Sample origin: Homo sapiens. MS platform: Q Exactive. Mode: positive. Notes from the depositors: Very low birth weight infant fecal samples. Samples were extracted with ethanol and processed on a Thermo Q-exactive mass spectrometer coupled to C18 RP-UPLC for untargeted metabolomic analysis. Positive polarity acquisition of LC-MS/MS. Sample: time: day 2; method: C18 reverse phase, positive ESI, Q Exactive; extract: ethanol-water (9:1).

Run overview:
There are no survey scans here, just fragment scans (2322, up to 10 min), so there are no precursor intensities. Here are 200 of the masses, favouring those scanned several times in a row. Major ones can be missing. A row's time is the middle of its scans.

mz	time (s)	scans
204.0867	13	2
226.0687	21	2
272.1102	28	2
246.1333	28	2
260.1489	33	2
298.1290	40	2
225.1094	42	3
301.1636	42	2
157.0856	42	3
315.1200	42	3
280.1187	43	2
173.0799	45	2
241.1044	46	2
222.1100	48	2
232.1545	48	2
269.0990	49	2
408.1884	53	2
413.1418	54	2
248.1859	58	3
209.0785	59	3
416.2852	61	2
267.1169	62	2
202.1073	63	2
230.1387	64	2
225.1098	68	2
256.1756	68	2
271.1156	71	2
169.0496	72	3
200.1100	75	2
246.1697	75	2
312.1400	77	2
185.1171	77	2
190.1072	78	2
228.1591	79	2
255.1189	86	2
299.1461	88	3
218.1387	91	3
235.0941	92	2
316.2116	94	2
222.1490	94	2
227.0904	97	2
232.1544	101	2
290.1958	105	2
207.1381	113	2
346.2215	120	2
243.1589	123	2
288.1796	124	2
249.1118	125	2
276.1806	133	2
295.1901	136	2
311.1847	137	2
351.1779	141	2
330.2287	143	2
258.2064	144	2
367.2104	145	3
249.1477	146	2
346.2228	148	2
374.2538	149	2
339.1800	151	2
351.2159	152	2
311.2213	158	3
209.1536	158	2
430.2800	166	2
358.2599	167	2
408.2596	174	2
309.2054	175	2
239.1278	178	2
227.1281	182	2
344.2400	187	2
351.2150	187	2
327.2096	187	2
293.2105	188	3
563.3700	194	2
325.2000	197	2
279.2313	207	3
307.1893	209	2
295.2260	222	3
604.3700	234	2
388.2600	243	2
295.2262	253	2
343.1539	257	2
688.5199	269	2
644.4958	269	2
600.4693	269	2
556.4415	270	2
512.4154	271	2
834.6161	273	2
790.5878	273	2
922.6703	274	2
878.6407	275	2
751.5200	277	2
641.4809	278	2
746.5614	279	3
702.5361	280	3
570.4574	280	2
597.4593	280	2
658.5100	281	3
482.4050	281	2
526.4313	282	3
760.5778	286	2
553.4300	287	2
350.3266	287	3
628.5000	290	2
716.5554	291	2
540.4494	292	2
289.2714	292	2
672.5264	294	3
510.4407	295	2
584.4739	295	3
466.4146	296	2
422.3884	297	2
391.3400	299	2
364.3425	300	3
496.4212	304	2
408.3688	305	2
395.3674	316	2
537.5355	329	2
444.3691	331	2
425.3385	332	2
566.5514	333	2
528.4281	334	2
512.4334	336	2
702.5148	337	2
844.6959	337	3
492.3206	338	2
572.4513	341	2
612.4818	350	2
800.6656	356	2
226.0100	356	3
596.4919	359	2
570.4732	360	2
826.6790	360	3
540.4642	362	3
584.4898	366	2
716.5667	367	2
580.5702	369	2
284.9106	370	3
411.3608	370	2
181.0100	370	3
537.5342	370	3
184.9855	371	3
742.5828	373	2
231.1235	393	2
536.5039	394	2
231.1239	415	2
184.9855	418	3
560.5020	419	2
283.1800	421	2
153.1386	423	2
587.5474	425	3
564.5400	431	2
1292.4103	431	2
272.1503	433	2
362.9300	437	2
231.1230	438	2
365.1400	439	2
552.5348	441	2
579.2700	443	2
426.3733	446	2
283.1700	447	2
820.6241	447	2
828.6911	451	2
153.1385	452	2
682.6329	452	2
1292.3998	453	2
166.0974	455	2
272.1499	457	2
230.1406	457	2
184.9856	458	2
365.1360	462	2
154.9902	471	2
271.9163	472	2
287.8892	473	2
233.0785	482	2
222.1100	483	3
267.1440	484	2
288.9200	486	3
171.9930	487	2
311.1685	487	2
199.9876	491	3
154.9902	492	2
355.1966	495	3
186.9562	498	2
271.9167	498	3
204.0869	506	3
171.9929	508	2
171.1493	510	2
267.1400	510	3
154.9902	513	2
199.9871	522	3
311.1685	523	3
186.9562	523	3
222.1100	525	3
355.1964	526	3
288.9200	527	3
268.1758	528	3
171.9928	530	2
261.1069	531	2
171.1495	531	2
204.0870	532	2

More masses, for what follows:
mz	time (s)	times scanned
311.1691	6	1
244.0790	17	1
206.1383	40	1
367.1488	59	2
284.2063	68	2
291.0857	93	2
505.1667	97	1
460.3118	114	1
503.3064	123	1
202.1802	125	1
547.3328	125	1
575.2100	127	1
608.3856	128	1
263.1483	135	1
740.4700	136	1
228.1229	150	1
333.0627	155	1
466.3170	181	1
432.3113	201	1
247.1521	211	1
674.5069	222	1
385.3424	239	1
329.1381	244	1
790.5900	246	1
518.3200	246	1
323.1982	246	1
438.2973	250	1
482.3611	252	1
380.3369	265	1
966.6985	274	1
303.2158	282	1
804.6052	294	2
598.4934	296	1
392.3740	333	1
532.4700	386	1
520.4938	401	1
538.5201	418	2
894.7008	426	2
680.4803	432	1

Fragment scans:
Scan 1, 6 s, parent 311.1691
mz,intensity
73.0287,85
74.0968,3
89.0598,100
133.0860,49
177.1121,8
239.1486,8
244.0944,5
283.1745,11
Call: [M+H]+ of C13H26O8; a weak lead is O=COCCOCCOCCOCCOCCOCCO or something close to it. Likely class: Carboxylic acids and derivatives.
Fragment ions: 73.0287: C3H5O2+; 89.0598: C4H9O2+; 133.0860: C6H13O3+; 177.1121: C8H17O4+; 239.1486: C10H23O6+ (C3H4O2 lost); 283.1745: C12H27O7+ (CO lost)
Ranked candidates for C13H26O8 [M+H]+: O=COCCOCCOCCOCCOCCOCCO 0.41; O=C(O)CCOCCOCCOCCOCCOCCO 0.03; something else 0.56

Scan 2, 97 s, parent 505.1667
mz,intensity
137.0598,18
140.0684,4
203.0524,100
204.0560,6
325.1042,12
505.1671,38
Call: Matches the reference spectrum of Hovetrichoside A. Formula C23H30O11, ion [M+Na]+, structure COc1cc(C(CO)C(OC2OC(CO)C(O)C(O)C2O)c2ccc(O)c(OC)c2)ccc1O. Stereochemistry is not determined.
Fragment ions: 137.0598: C8H9O2+; 203.0524: C6H12NaO6+; 325.1042: C17H18NaO5+; 505.1671: C23H30NaO11+ (precursor)

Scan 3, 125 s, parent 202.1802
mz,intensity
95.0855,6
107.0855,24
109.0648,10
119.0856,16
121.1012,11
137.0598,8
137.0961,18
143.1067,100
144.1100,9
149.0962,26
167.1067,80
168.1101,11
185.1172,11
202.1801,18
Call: [M]+ of C11H24NO2; a weak lead is Hexanoylcholine, CCCCCC(=O)OCC[N+](C)(C)C or something close to it.

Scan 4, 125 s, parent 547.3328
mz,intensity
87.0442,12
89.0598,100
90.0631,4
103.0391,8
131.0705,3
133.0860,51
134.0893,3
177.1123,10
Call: [M+H]+ of C24H50O13, probably dodecaethylene glycol, OCCOCCOCCOCCOCCOCCOCCOCCOCCOCCOCCOCCO. Likely class: Organooxygen compounds.
Fragment ions: 87.0442: C4H7O2+; 89.0598: C4H9O2+ (*CCOCCO); 103.0391: C4H7O3+; 133.0860: C6H13O3+ (*CCOCCOCCO); 177.1123: C8H17O4+ (*CCOCCOCCOCCO)
Ranked candidates for C24H50O13 [M+H]+: dodecaethylene glycol, OCCOCCOCCOCCOCCOCCOCCOCCOCCOCCOCCOCCO 0.83; something else 0.17

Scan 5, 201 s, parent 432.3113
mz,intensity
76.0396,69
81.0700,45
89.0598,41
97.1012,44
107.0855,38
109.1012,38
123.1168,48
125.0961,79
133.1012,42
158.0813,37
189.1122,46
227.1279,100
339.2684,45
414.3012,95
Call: [M+H-H2O]+ of C26H43NO5; probably Glycoursodeoxycholic acid, CC(CCC(=O)NCC(=O)O)C1CCC2C3C(O)CC4CC(O)CCC4(C)C3CCC12C or a near isomer. Likely class: Steroids and steroid derivatives.
Fragment ions: 76.0396: C2H6NO2+; 81.0700: C6H9+; 97.1012: C7H13+; 107.0855: C8H11+; 109.1012: C8H13+; 123.1168: C9H15+; 125.0961: C8H13O+; 133.1012: C10H13+; 158.0813: C7H12NO3+; 189.1122: C9H17O4+; 227.1279: C12H19O4+; 339.2684: C24H35O+ (C2H7NO3 lost); 414.3012: C26H40NO3+ (H2O lost)

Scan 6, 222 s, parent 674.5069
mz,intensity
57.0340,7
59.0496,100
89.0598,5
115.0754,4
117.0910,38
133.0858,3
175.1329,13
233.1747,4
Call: PPG (11), CC(O)COC(C)COC(C)COC(C)COC(C)COC(C)COC(C)COC(C)COC(C)COC(C)COC(C)CO; C33H68O12, [M+NH4]+. No standard was run. Likely class: Organooxygen compounds.
Fragment ions: 57.0340: C3H5O+; 59.0496: C3H7O+; 89.0598: C4H9O2+ (*COC(C)CO); 115.0754: C6H11O2+; 117.0910: C6H13O2+; 175.1329: C9H19O3+; 233.1747: C12H25O4+
Ranked candidates for C33H68O12 [M+NH4]+: PPG (11), CC(O)COC(C)COC(C)COC(C)COC(C)COC(C)COC(C)COC(C)COC(C)COC(C)COC(C)CO 0.93; something else 0.07

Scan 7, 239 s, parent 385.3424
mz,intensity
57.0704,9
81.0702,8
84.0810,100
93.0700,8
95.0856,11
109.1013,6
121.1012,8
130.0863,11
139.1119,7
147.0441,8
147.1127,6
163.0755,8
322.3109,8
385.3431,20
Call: [M+H]+ of C22H44N2O3; a weak lead is Lys-C16:0, CCCCCCCCCCCCCCCC(=O)NC(CCCCN)C(=O)O or something close to it. Likely class: Carboxylic acids and derivatives.
Fragment ions: 57.0704: C4H9+; 81.0702: C6H9+; 84.0810: C5H10N+; 93.0700: C7H9+; 95.0856: C7H11+; 109.1013: C8H13+; 121.1012: C9H13+; 130.0863: C6H12NO2+; 139.1119: C9H15O+; 147.1127: C6H15N2O2+; 163.0755: C10H11O2+; 322.3109: C21H40NO+ (CH5NO2 lost); 385.3431: C22H45N2O3+ (precursor)

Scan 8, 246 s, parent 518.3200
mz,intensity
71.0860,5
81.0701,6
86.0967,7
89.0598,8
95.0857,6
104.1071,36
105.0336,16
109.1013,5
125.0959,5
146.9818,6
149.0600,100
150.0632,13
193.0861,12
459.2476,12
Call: A weak lead: LPC 16:0, C24H50NO7P, [M+Na]+.
Fragment ions: 71.0860: C5H11+; 81.0701: C6H9+; 86.0967: C5H12N+; 95.0857: C7H11+; 104.1071: C5H14NO+; 105.0336: C7H5O+; 109.1013: C8H13+; 125.0959: C8H13O+; 146.9818: C2H5NaO4P+; 149.0600: C9H9O2+; 193.0861: C11H13O3+; 459.2476: C21H41NaO7P+ (C3H9N lost)

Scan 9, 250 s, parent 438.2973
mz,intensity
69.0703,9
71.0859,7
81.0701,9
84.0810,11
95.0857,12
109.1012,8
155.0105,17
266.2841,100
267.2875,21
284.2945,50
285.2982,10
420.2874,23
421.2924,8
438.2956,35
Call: Tentative: LPE O-16:1 (C21H44NO6P, [M+H]+). The chain is known only by its carbons and double bonds.
Fragment ions: 81.0701: C6H9+; 84.0810: C5H10N+; 95.0857: C7H11+; 155.0105: C3H8O5P+; 266.2841: C18H36N+; 284.2945: C18H38NO+; 420.2874: C21H43NO5P+ (H2O lost); 438.2956: C21H45NO6P+ (precursor)

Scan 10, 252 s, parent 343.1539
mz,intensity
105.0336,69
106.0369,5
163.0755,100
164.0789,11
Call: [M+H]+ of C20H22O5; best candidate, uncertain: Di(propylene glycol) dibenzoate, CC(COCC(C)OC(=O)c1ccccc1)OC(=O)c1ccccc1. Likely class: Benzene and substituted derivatives.
Fragment ions: 105.0336: C7H5O+; 163.0755: C10H11O2+
Ranked candidates for C20H22O5 [M+H]+: Di(propylene glycol) dibenzoate, CC(COCC(C)OC(=O)c1ccccc1)OC(=O)c1ccccc1 0.61; 2-(2-benzoyloxypropoxy)propyl benzoate, CC(COC(=O)c1ccccc1)OCC(C)OC(=O)c1ccccc1 0.11; 3-(3-benzoyloxypropoxy)propyl benzoate, O=C(OCCCOCCCOC(=O)c1ccccc1)c1ccccc1 0.10; 2-(1-benzoyloxypropan-2-yloxy)propyl benzoate, CC(COC(=O)c1ccccc1)OC(C)COC(=O)c1ccccc1 0.09; something else 0.09

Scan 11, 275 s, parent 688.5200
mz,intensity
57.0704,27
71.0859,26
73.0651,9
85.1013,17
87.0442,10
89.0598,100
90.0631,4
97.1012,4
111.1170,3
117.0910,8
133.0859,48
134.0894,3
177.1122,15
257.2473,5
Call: [M+NH4]+ of C34H70O12; a weak lead is CCCCCCCCCCCCOCCOCCOCCOCCOCCOCCOCCOCCOCCOCCOCCO or something close to it. Likely class: Organooxygen compounds.
Fragment ions: 57.0704: C4H9+; 71.0859: C5H11+; 73.0651: C4H9O+; 85.1013: C6H13+; 87.0442: C4H7O2+; 89.0598: C4H9O2+; 117.0910: C6H13O2+; 133.0859: C6H13O3+; 177.1122: C8H17O4+; 257.2473: C16H33O2+

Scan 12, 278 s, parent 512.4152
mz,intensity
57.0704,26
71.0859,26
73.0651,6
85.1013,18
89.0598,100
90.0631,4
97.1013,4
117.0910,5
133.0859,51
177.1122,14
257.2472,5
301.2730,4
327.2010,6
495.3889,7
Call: [M+NH4]+ of C26H54O8; a weak lead is Dodecylheptaglycol, CCCCCCCCCCCCOCCOCCOCCOCCOCCOCCOCCO or something close to it. Likely class: Organooxygen compounds.
Fragment ions: 57.0704: C4H9+; 71.0859: C5H11+; 73.0651: C4H9O+; 85.1013: C6H13+; 89.0598: C4H9O2+; 97.1013: C7H13+; 117.0910: C6H13O2+; 133.0859: C6H13O3+; 177.1122: C8H17O4+; 257.2472: C16H33O2+; 327.2010: C14H31O8+; 495.3889: C26H55O8+ (NH3 lost)

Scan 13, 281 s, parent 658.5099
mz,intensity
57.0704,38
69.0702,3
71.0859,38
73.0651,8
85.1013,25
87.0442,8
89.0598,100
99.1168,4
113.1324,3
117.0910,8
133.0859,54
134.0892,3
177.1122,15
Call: [M+NH4]+ of C33H68O11; a weak lead is C13-Alcohol-10-ethoxylate, CCCCCCCCCCCCCOCCOCCOCCOCCOCCOCCOCCOCCOCCOCCO or something close to it. Likely class: Organooxygen compounds.
Fragment ions: 57.0704: C4H9+; 71.0859: C5H11+; 73.0651: C4H9O+; 85.1013: C6H13+; 87.0442: C4H7O2+; 89.0598: C4H9O2+; 117.0910: C6H13O2+; 133.0859: C6H13O3+; 177.1122: C8H17O4+
Ranked candidates for C33H68O11 [M+NH4]+: C13-Alcohol-10-ethoxylate, CCCCCCCCCCCCCOCCOCCOCCOCCOCCOCCOCCOCCOCCOCCO 0.38; CC(C)CCCCCCCCCCOCCOCCOCCOCCOCCOCCOCCOCCOCCOCCO 0.04; something else 0.58

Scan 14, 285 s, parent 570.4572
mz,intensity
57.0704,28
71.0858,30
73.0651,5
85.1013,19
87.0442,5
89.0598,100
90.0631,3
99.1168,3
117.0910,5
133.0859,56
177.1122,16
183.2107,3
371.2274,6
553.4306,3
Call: [M+NH4]+ of C29H60O9; a weak lead is CCCCCCCCCCCCCOCCOCCOCCOCCOCCOCCOCCOCCO or something close to it. Likely class: Organooxygen compounds.
Fragment ions: 57.0704: C4H9+; 71.0858: C5H11+; 73.0651: C4H9O+; 85.1013: C6H13+; 87.0442: C4H7O2+; 89.0598: C4H9O2+; 117.0910: C6H13O2+; 133.0859: C6H13O3+; 177.1122: C8H17O4+; 371.2274: C16H35O9+
Ranked candidates for C29H60O9 [M+NH4]+: CCCCCCCCCCCCCOCCOCCOCCOCCOCCOCCOCCOCCO 0.41; CC(C)CCCCCCCCCCOCCOCCOCCOCCOCCOCCOCCOCCO 0.10; something else 0.49

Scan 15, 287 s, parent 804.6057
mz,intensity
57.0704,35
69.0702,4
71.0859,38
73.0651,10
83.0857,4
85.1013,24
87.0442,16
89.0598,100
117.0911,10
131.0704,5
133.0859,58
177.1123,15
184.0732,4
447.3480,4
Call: [M+NH4]+ of C40H82O14; a weak lead is CCCCCCCCCCCCCCOCCOCCOCCOCCOCCOCCOCCOCCOCCOCCOCCOCCOCCO or something close to it. Likely class: Organooxygen compounds.
Fragment ions: 57.0704: C4H9+; 69.0702: C5H9+; 71.0859: C5H11+; 73.0651: C4H9O+; 83.0857: C6H11+; 85.1013: C6H13+; 87.0442: C4H7O2+; 89.0598: C4H9O2+; 117.0911: C6H13O2+; 131.0704: C6H11O3+; 133.0859: C6H13O3+; 177.1123: C8H17O4+

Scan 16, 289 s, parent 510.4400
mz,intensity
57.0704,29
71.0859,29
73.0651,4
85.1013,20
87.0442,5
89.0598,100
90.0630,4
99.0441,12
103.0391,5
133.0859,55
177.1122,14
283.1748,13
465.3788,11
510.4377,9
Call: [M+NH4]+ of C27H56O7; a weak lead is CCCCCCCCCCCCCCCOCCOCCOCCOCCOCCOCCO or something close to it. Likely class: Organooxygen compounds.
Fragment ions: 57.0704: C4H9+; 71.0859: C5H11+; 73.0651: C4H9O+; 85.1013: C6H13+; 87.0442: C4H7O2+; 99.0441: C5H7O2+; 103.0391: C4H7O3+; 283.1748: C12H27O7+; 465.3788: C25H53O7+ (C2H7N lost); 510.4377: C27H60NO7+ (precursor)

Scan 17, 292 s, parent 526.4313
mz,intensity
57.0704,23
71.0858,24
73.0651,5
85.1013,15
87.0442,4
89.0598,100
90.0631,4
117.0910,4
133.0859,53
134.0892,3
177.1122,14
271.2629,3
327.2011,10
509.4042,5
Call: [M+NH4]+ of C27H56O8; a weak lead is CCCCCCCCCCCCCOCCOCCOCCOCCOCCOCCOCCO or something close to it.
Fragment ions: 57.0704: C4H9+; 71.0858: C5H11+; 73.0651: C4H9O+; 85.1013: C6H13+; 327.2011: C14H31O8+; 509.4042: C27H57O8+ (NH3 lost)

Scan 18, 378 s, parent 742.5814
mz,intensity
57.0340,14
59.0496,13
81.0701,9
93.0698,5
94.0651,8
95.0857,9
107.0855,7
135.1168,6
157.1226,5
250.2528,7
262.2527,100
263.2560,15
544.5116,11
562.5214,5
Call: [M+H]+ of HexCer 36:2;O3, C42H79NO9.
Fragment ions: 57.0340: C3H5O+; 59.0496: C3H7O+; 81.0701: C6H9+; 93.0698: C7H9+; 94.0651: C6H8N+; 95.0857: C7H11+; 107.0855: C8H11+; 135.1168: C10H15+; 157.1226: C9H17O2+; 250.2528: C17H32N+; 262.2527: C18H32N+; 544.5116: C36H66NO2+; 562.5214: C36H68NO3+

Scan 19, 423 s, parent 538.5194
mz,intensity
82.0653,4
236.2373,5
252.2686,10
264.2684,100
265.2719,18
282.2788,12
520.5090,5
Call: ceramide; Cer 18:1;O2/16:0; C34H67NO3; [M+H]+. Double-bond positions are not determined.
Fragment ions: 82.0653: C5H8N+; 236.2373: C16H30N+; 252.2686: C17H34N+; 264.2684: C18H34N+; 282.2788: C18H36NO+; 520.5090: C34H66NO2+ (H2O lost)

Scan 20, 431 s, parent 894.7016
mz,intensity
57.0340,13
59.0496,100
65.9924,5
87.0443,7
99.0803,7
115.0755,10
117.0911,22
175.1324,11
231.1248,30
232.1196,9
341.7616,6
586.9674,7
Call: Probably HexCer 44:1;O4, C50H97NO10, as [M+Na]+. This ion alone may not settle the call.
Fragment ions: 57.0340: C3H5O+; 59.0496: C3H7O+; 87.0443: C4H7O2+; 99.0803: C6H11O+; 115.0755: C6H11O2+; 117.0911: C6H13O2+; 175.1324: C9H19O3+; 231.1248: C14H17NO2+•; 232.1196: C10H18NO5+

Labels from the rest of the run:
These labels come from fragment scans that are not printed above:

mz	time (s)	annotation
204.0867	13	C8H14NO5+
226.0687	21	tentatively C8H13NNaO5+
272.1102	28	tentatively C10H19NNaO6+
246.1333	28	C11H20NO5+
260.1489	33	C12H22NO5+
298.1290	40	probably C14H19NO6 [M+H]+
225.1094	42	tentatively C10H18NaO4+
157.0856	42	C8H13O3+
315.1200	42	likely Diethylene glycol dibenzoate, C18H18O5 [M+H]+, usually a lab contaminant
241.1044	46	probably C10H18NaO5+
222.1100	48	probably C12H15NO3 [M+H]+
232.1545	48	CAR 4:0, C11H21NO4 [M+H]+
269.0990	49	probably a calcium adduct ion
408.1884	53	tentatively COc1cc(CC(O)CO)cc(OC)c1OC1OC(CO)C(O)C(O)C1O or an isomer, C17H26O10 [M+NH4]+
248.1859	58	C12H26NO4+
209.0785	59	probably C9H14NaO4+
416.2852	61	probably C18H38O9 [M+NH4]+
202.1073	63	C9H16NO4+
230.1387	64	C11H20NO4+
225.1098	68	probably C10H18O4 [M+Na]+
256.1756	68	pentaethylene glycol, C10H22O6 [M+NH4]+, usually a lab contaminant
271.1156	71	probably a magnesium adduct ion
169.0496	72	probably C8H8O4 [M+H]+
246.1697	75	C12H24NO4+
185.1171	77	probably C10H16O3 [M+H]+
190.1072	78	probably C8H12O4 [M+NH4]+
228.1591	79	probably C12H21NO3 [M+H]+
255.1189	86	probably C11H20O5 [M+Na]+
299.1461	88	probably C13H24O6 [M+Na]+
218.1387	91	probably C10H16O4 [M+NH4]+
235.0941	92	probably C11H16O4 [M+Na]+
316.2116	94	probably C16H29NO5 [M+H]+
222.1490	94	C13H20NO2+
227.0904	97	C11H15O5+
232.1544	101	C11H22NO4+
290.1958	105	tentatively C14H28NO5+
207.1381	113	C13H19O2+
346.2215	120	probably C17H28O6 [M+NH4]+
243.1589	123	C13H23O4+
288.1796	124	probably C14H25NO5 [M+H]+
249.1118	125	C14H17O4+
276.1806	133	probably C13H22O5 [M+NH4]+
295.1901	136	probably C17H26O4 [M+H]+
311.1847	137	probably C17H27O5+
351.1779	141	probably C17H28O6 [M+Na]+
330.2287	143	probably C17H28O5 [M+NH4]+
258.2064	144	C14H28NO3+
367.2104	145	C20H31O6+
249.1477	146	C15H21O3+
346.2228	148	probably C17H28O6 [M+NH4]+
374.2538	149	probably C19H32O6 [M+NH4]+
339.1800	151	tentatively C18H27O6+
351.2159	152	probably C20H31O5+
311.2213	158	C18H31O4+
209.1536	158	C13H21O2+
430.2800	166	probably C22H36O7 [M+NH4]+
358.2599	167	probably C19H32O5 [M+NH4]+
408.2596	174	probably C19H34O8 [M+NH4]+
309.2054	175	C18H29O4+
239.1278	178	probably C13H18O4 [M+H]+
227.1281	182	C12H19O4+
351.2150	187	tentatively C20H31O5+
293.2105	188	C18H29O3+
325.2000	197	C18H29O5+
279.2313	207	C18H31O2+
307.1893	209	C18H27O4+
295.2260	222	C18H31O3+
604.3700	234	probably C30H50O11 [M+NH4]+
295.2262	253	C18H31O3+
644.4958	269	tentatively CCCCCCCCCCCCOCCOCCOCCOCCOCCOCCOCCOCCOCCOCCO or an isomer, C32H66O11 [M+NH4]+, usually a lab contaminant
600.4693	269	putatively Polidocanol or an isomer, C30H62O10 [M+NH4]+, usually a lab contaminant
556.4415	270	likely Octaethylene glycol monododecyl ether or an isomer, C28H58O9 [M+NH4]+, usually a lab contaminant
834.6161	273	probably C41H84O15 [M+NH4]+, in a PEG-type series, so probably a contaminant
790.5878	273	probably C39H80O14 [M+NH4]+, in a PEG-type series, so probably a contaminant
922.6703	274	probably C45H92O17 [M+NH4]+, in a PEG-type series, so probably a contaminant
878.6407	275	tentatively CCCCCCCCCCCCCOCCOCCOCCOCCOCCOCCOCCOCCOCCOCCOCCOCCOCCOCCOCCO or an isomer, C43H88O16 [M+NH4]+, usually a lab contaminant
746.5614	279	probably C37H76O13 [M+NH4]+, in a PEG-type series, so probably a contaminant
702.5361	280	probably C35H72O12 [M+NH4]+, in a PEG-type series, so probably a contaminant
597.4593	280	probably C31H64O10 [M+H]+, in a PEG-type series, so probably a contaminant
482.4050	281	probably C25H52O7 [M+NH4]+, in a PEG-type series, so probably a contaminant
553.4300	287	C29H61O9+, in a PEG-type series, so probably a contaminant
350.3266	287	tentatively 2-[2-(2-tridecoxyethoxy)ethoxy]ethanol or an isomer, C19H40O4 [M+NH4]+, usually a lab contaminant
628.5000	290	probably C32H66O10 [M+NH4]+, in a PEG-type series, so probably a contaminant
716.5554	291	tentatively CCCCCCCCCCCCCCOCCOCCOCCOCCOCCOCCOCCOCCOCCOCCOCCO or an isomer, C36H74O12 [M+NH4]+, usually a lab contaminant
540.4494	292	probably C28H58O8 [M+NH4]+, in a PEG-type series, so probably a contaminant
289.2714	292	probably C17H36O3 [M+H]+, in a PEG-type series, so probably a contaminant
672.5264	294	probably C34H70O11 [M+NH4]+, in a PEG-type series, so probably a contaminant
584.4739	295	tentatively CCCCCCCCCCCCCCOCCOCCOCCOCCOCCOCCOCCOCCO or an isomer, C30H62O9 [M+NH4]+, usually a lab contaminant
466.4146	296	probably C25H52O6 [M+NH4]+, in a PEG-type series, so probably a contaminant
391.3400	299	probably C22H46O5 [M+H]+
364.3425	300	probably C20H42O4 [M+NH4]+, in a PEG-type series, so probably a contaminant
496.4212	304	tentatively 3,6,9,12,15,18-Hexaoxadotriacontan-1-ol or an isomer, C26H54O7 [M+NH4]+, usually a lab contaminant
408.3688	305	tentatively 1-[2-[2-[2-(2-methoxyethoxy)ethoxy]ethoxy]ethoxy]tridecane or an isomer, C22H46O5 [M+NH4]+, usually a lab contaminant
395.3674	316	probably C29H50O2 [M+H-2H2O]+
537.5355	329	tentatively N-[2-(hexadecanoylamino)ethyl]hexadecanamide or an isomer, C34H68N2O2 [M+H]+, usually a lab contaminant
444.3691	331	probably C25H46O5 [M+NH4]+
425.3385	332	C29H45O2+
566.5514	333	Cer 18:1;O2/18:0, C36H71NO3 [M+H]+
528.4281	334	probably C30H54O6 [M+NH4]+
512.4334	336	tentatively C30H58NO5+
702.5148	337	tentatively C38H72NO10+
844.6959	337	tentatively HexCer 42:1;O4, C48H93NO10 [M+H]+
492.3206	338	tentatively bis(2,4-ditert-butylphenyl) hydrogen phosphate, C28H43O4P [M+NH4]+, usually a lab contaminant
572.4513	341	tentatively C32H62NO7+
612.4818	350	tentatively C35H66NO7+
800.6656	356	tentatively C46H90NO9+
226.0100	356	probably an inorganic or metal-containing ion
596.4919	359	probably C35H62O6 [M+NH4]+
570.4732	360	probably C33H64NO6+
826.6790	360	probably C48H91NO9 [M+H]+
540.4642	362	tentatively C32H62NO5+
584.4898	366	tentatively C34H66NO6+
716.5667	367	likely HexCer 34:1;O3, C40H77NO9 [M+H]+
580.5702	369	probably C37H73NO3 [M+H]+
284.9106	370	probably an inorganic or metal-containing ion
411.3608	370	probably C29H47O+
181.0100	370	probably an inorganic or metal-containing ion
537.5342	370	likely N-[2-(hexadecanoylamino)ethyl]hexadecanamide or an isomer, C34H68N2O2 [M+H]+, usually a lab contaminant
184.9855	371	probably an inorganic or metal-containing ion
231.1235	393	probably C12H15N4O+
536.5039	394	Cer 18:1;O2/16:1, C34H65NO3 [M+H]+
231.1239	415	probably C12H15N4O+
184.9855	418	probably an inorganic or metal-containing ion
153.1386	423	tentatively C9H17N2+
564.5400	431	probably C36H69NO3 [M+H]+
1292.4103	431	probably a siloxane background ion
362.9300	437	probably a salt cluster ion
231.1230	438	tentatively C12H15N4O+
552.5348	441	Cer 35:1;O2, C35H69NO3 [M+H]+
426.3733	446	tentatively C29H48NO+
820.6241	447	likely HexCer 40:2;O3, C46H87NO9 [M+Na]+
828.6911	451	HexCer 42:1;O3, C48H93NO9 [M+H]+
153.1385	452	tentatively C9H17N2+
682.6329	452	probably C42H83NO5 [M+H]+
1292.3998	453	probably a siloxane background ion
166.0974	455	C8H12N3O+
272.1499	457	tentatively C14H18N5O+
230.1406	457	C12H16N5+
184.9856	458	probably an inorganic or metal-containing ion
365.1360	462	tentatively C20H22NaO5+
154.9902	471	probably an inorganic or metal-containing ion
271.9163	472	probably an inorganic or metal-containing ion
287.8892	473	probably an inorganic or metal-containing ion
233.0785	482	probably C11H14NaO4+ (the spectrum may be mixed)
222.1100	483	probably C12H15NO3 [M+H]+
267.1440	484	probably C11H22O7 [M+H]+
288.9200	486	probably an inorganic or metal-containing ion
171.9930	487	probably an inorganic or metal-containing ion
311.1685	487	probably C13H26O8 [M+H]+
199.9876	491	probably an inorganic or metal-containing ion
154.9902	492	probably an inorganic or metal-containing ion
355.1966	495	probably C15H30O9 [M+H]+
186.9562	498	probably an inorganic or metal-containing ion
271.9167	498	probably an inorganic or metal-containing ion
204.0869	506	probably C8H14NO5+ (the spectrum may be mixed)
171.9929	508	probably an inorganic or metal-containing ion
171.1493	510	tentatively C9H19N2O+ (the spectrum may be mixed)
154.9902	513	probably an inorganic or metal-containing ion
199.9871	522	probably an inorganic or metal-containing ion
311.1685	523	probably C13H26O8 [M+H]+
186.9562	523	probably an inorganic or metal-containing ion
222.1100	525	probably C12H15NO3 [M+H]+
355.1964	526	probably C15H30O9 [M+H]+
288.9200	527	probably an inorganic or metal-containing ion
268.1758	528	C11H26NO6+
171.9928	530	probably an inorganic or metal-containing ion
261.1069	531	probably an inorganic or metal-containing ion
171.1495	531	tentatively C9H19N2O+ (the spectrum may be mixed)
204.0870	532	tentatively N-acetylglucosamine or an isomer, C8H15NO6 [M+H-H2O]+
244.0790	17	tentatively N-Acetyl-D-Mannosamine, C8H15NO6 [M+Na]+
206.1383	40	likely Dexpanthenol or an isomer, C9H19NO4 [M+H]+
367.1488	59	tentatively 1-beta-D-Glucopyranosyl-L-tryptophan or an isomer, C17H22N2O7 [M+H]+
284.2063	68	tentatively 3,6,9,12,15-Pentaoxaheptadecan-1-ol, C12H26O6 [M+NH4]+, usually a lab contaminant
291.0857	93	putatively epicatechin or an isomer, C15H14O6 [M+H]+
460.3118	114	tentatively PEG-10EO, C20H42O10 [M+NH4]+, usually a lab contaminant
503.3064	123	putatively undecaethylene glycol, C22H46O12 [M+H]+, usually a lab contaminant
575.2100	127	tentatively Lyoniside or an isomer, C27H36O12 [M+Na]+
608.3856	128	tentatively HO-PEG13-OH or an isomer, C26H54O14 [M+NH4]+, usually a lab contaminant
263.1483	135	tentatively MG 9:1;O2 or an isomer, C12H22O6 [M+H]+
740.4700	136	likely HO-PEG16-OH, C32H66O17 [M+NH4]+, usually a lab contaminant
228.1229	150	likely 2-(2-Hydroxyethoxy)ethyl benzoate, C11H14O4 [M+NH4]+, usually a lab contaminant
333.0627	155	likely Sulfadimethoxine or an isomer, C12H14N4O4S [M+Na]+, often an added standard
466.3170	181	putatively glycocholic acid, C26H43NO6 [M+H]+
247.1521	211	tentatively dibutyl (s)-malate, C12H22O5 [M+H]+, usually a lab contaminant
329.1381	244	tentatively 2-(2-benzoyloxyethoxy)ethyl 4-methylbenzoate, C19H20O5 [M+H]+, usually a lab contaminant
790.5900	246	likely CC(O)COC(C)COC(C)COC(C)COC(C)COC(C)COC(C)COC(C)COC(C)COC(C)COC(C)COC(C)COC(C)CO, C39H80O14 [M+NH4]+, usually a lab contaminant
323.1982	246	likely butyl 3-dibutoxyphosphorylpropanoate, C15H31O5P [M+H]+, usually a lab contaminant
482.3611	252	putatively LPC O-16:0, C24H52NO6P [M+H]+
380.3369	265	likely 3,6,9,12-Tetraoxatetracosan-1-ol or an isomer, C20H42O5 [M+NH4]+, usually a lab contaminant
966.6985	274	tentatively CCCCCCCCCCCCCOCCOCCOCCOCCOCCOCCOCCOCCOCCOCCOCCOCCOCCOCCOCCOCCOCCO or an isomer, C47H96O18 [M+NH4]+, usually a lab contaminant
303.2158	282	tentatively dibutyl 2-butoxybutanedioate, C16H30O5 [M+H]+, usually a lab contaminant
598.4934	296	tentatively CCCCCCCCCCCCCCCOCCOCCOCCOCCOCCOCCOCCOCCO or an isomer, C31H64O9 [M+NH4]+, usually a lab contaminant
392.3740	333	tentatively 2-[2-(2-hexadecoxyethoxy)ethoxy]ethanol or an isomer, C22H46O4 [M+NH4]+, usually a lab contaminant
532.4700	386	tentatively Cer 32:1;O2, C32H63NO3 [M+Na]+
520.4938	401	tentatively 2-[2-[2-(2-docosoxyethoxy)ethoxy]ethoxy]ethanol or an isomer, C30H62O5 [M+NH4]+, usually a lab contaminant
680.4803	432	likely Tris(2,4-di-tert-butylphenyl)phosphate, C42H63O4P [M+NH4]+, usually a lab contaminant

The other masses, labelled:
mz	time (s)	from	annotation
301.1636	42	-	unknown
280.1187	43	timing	probably [M+H-H2O]+ of the molecule that gives 298.1290 (C14H19NO6)
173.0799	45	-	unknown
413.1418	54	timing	probably [M+Na]+ of the molecule that gives 408.1884 (tentatively COc1cc(CC(O)CO)cc(OC)c1OC1OC(CO)C(O)C(O)C1O or an isomer)
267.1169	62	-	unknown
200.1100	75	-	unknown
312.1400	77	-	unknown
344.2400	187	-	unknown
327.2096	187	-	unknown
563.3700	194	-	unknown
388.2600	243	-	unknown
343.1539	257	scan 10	tentatively Di(propylene glycol) dibenzoate, C20H22O5 [M+H]+, usually a lab contaminant
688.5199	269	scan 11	tentatively CCCCCCCCCCCCOCCOCCOCCOCCOCCOCCOCCOCCOCCOCCOCCO or an isomer, C34H70O12 [M+NH4]+, usually a lab contaminant
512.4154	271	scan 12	tentatively Dodecylheptaglycol or an isomer, C26H54O8 [M+NH4]+, usually a lab contaminant
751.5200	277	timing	probably [M+Na]+ of the molecule that gives 746.5614 (C37H76O13), in a PEG-type series, so probably a contaminant
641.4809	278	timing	probably [M+H]+ of the molecule that gives 658.5100 (tentatively C13-Alcohol-10-ethoxylate or an isomer), usually a lab contaminant
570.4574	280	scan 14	tentatively CCCCCCCCCCCCCOCCOCCOCCOCCOCCOCCOCCOCCO or an isomer, C29H60O9 [M+NH4]+, usually a lab contaminant
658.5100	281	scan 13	tentatively C13-Alcohol-10-ethoxylate or an isomer, C33H68O11 [M+NH4]+, usually a lab contaminant
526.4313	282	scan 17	tentatively CCCCCCCCCCCCCOCCOCCOCCOCCOCCOCCOCCO or an isomer, C27H56O8 [M+NH4]+, usually a lab contaminant
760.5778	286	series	probably a PEG-type polymer or detergent, one of a series with steps of C2H4O
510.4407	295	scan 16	tentatively CCCCCCCCCCCCCCCOCCOCCOCCOCCOCCOCCO or an isomer, C27H56O7 [M+NH4]+, usually a lab contaminant
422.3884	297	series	probably a PEG-type polymer or detergent, one of a series with steps of C2H4O
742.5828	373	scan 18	HexCer 36:2;O3, C42H79NO9 [M+H]+
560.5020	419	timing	probably [M+Na]+ of the molecule that gives 538.5201 (Cer 18:1;O2/16:0)
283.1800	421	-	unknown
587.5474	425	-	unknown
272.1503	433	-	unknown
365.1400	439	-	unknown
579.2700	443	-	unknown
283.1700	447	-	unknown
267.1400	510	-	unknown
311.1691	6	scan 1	tentatively O=COCCOCCOCCOCCOCCOCCO or an isomer, C13H26O8 [M+H]+, usually a lab contaminant
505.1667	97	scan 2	putatively Hovetrichoside A or an isomer, C23H30O11 [M+Na]+
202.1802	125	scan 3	tentatively Hexanoylcholine or an isomer, C11H24NO2 [M]+
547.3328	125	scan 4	likely dodecaethylene glycol, C24H50O13 [M+H]+, usually a lab contaminant
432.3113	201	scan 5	likely Glycoursodeoxycholic acid or an isomer, C26H43NO5 [M+H-H2O]+
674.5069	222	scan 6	PPG (11), C33H68O12 [M+NH4]+, usually a lab contaminant
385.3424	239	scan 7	tentatively Lys-C16:0 or an isomer, C22H44N2O3 [M+H]+
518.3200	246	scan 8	tentatively LPC 16:0, C24H50NO7P [M+Na]+
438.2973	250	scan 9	tentatively LPE O-16:1 or an isomer, C21H44NO6P [M+H]+
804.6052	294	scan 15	tentatively CCCCCCCCCCCCCCOCCOCCOCCOCCOCCOCCOCCOCCOCCOCCOCCOCCOCCO or an isomer, C40H82O14 [M+NH4]+, usually a lab contaminant
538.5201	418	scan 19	Cer 18:1;O2/16:0, C34H67NO3 [M+H]+
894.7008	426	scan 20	likely HexCer 44:1;O4, C50H97NO10 [M+Na]+

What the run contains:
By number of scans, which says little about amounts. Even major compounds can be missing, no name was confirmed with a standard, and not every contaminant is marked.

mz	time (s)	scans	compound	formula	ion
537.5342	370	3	likely N-[2-(hexadecanoylamino)ethyl]hexadecanamide or an isomer, usually a lab contaminant	C34H68N2O2	[M+H]+
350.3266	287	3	tentatively 2-[2-(2-tridecoxyethoxy)ethoxy]ethanol or an isomer, usually a lab contaminant	C19H40O4	[M+NH4]+
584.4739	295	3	tentatively CCCCCCCCCCCCCCOCCOCCOCCOCCOCCOCCOCCOCCO or an isomer, usually a lab contaminant	C30H62O9	[M+NH4]+
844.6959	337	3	tentatively HexCer 42:1;O4	C48H93NO10	[M+H]+
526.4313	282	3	tentatively CCCCCCCCCCCCCOCCOCCOCCOCCOCCOCCOCCO or an isomer, usually a lab contaminant	C27H56O8	[M+NH4]+
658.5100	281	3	tentatively C13-Alcohol-10-ethoxylate or an isomer, usually a lab contaminant	C33H68O11	[M+NH4]+
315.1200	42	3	likely Diethylene glycol dibenzoate, usually a lab contaminant	C18H18O5	[M+H]+
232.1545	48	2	CAR 4:0	C11H21NO4	[M+H]+
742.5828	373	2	HexCer 36:2;O3	C42H79NO9	[M+H]+
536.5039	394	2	Cer 18:1;O2/16:1	C34H65NO3	[M+H]+
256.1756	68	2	pentaethylene glycol, usually a lab contaminant	C10H22O6	[M+NH4]+
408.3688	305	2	tentatively 1-[2-[2-[2-(2-methoxyethoxy)ethoxy]ethoxy]ethoxy]tridecane or an isomer, usually a lab contaminant	C22H46O5	[M+NH4]+
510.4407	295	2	tentatively CCCCCCCCCCCCCCCOCCOCCOCCOCCOCCOCCO or an isomer, usually a lab contaminant	C27H56O7	[M+NH4]+
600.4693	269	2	putatively Polidocanol or an isomer, usually a lab contaminant	C30H62O10	[M+NH4]+
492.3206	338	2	tentatively bis(2,4-ditert-butylphenyl) hydrogen phosphate, usually a lab contaminant	C28H43O4P	[M+NH4]+
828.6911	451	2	HexCer 42:1;O3	C48H93NO9	[M+H]+
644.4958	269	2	tentatively CCCCCCCCCCCCOCCOCCOCCOCCOCCOCCOCCOCCOCCOCCO or an isomer, usually a lab contaminant	C32H66O11	[M+NH4]+
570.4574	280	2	tentatively CCCCCCCCCCCCCOCCOCCOCCOCCOCCOCCOCCOCCO or an isomer, usually a lab contaminant	C29H60O9	[M+NH4]+
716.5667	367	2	likely HexCer 34:1;O3	C40H77NO9	[M+H]+
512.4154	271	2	tentatively Dodecylheptaglycol or an isomer, usually a lab contaminant	C26H54O8	[M+NH4]+
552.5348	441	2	Cer 35:1;O2	C35H69NO3	[M+H]+
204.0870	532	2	tentatively N-acetylglucosamine or an isomer	C8H15NO6	[M+H-H2O]+
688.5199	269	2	tentatively CCCCCCCCCCCCOCCOCCOCCOCCOCCOCCOCCOCCOCCOCCOCCO or an isomer, usually a lab contaminant	C34H70O12	[M+NH4]+
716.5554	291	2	tentatively CCCCCCCCCCCCCCOCCOCCOCCOCCOCCOCCOCCOCCOCCOCCOCCO or an isomer, usually a lab contaminant	C36H74O12	[M+NH4]+
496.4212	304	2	tentatively 3,6,9,12,15,18-Hexaoxadotriacontan-1-ol or an isomer, usually a lab contaminant	C26H54O7	[M+NH4]+
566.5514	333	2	Cer 18:1;O2/18:0	C36H71NO3	[M+H]+
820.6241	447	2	likely HexCer 40:2;O3	C46H87NO9	[M+Na]+
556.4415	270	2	likely Octaethylene glycol monododecyl ether or an isomer, usually a lab contaminant	C28H58O9	[M+NH4]+
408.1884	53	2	tentatively COc1cc(CC(O)CO)cc(OC)c1OC1OC(CO)C(O)C(O)C1O or an isomer	C17H26O10	[M+NH4]+
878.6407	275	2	tentatively CCCCCCCCCCCCCOCCOCCOCCOCCOCCOCCOCCOCCOCCOCCOCCOCCOCCOCCOCCO or an isomer, usually a lab contaminant	C43H88O16	[M+NH4]+
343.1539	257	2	tentatively Di(propylene glycol) dibenzoate, usually a lab contaminant	C20H22O5	[M+H]+
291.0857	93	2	putatively epicatechin or an isomer	C15H14O6	[M+H]+
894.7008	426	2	likely HexCer 44:1;O4	C50H97NO10	[M+Na]+
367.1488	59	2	tentatively 1-beta-D-Glucopyranosyl-L-tryptophan or an isomer	C17H22N2O7	[M+H]+
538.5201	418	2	Cer 18:1;O2/16:0	C34H67NO3	[M+H]+
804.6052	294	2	tentatively CCCCCCCCCCCCCCOCCOCCOCCOCCOCCOCCOCCOCCOCCOCCOCCOCCOCCO or an isomer, usually a lab contaminant	C40H82O14	[M+NH4]+
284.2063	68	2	tentatively 3,6,9,12,15-Pentaoxaheptadecan-1-ol, usually a lab contaminant	C12H26O6	[M+NH4]+
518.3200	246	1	tentatively LPC 16:0	C24H50NO7P	[M+Na]+
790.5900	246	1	likely CC(O)COC(C)COC(C)COC(C)COC(C)COC(C)COC(C)COC(C)COC(C)COC(C)COC(C)COC(C)COC(C)CO, usually a lab contaminant	C39H80O14	[M+NH4]+
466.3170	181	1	putatively glycocholic acid	C26H43NO6	[M+H]+
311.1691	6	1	tentatively O=COCCOCCOCCOCCOCCOCCO or an isomer, usually a lab contaminant	C13H26O8	[M+H]+
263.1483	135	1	tentatively MG 9:1;O2 or an isomer	C12H22O6	[M+H]+
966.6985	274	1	tentatively CCCCCCCCCCCCCOCCOCCOCCOCCOCCOCCOCCOCCOCCOCCOCCOCCOCCOCCOCCOCCOCCO or an isomer, usually a lab contaminant	C47H96O18	[M+NH4]+
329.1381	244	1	tentatively 2-(2-benzoyloxyethoxy)ethyl 4-methylbenzoate, usually a lab contaminant	C19H20O5	[M+H]+
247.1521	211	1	tentatively dibutyl (s)-malate, usually a lab contaminant	C12H22O5	[M+H]+
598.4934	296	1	tentatively CCCCCCCCCCCCCCCOCCOCCOCCOCCOCCOCCOCCOCCO or an isomer, usually a lab contaminant	C31H64O9	[M+NH4]+
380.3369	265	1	likely 3,6,9,12-Tetraoxatetracosan-1-ol or an isomer, usually a lab contaminant	C20H42O5	[M+NH4]+
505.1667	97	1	putatively Hovetrichoside A or an isomer	C23H30O11	[M+Na]+
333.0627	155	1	likely Sulfadimethoxine or an isomer, often an added standard	C12H14N4O4S	[M+Na]+
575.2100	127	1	tentatively Lyoniside or an isomer	C27H36O12	[M+Na]+
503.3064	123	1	putatively undecaethylene glycol, usually a lab contaminant	C22H46O12	[M+H]+
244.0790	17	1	tentatively N-Acetyl-D-Mannosamine	C8H15NO6	[M+Na]+
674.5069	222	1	PPG (11), usually a lab contaminant	C33H68O12	[M+NH4]+
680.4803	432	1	likely Tris(2,4-di-tert-butylphenyl)phosphate, usually a lab contaminant	C42H63O4P	[M+NH4]+
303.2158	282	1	tentatively dibutyl 2-butoxybutanedioate, usually a lab contaminant	C16H30O5	[M+H]+
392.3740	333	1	tentatively 2-[2-(2-hexadecoxyethoxy)ethoxy]ethanol or an isomer, usually a lab contaminant	C22H46O4	[M+NH4]+
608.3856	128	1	tentatively HO-PEG13-OH or an isomer, usually a lab contaminant	C26H54O14	[M+NH4]+
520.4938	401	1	tentatively 2-[2-[2-(2-docosoxyethoxy)ethoxy]ethoxy]ethanol or an isomer, usually a lab contaminant	C30H62O5	[M+NH4]+
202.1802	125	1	tentatively Hexanoylcholine or an isomer	C11H24NO2	[M]+
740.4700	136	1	likely HO-PEG16-OH, usually a lab contaminant	C32H66O17	[M+NH4]+
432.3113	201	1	likely Glycoursodeoxycholic acid or an isomer	C26H43NO5	[M+H-H2O]+
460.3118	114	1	tentatively PEG-10EO, usually a lab contaminant	C20H42O10	[M+NH4]+
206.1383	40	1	likely Dexpanthenol or an isomer	C9H19NO4	[M+H]+
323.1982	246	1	likely butyl 3-dibutoxyphosphorylpropanoate, usually a lab contaminant	C15H31O5P	[M+H]+
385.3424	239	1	tentatively Lys-C16:0 or an isomer	C22H44N2O3	[M+H]+
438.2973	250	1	tentatively LPE O-16:1 or an isomer	C21H44NO6P	[M+H]+
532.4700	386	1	tentatively Cer 32:1;O2	C32H63NO3	[M+Na]+
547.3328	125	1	likely dodecaethylene glycol, usually a lab contaminant	C24H50O13	[M+H]+
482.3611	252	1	putatively LPC O-16:0	C24H52NO6P	[M+H]+
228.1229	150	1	likely 2-(2-Hydroxyethoxy)ethyl benzoate, usually a lab contaminant	C11H14O4	[M+NH4]+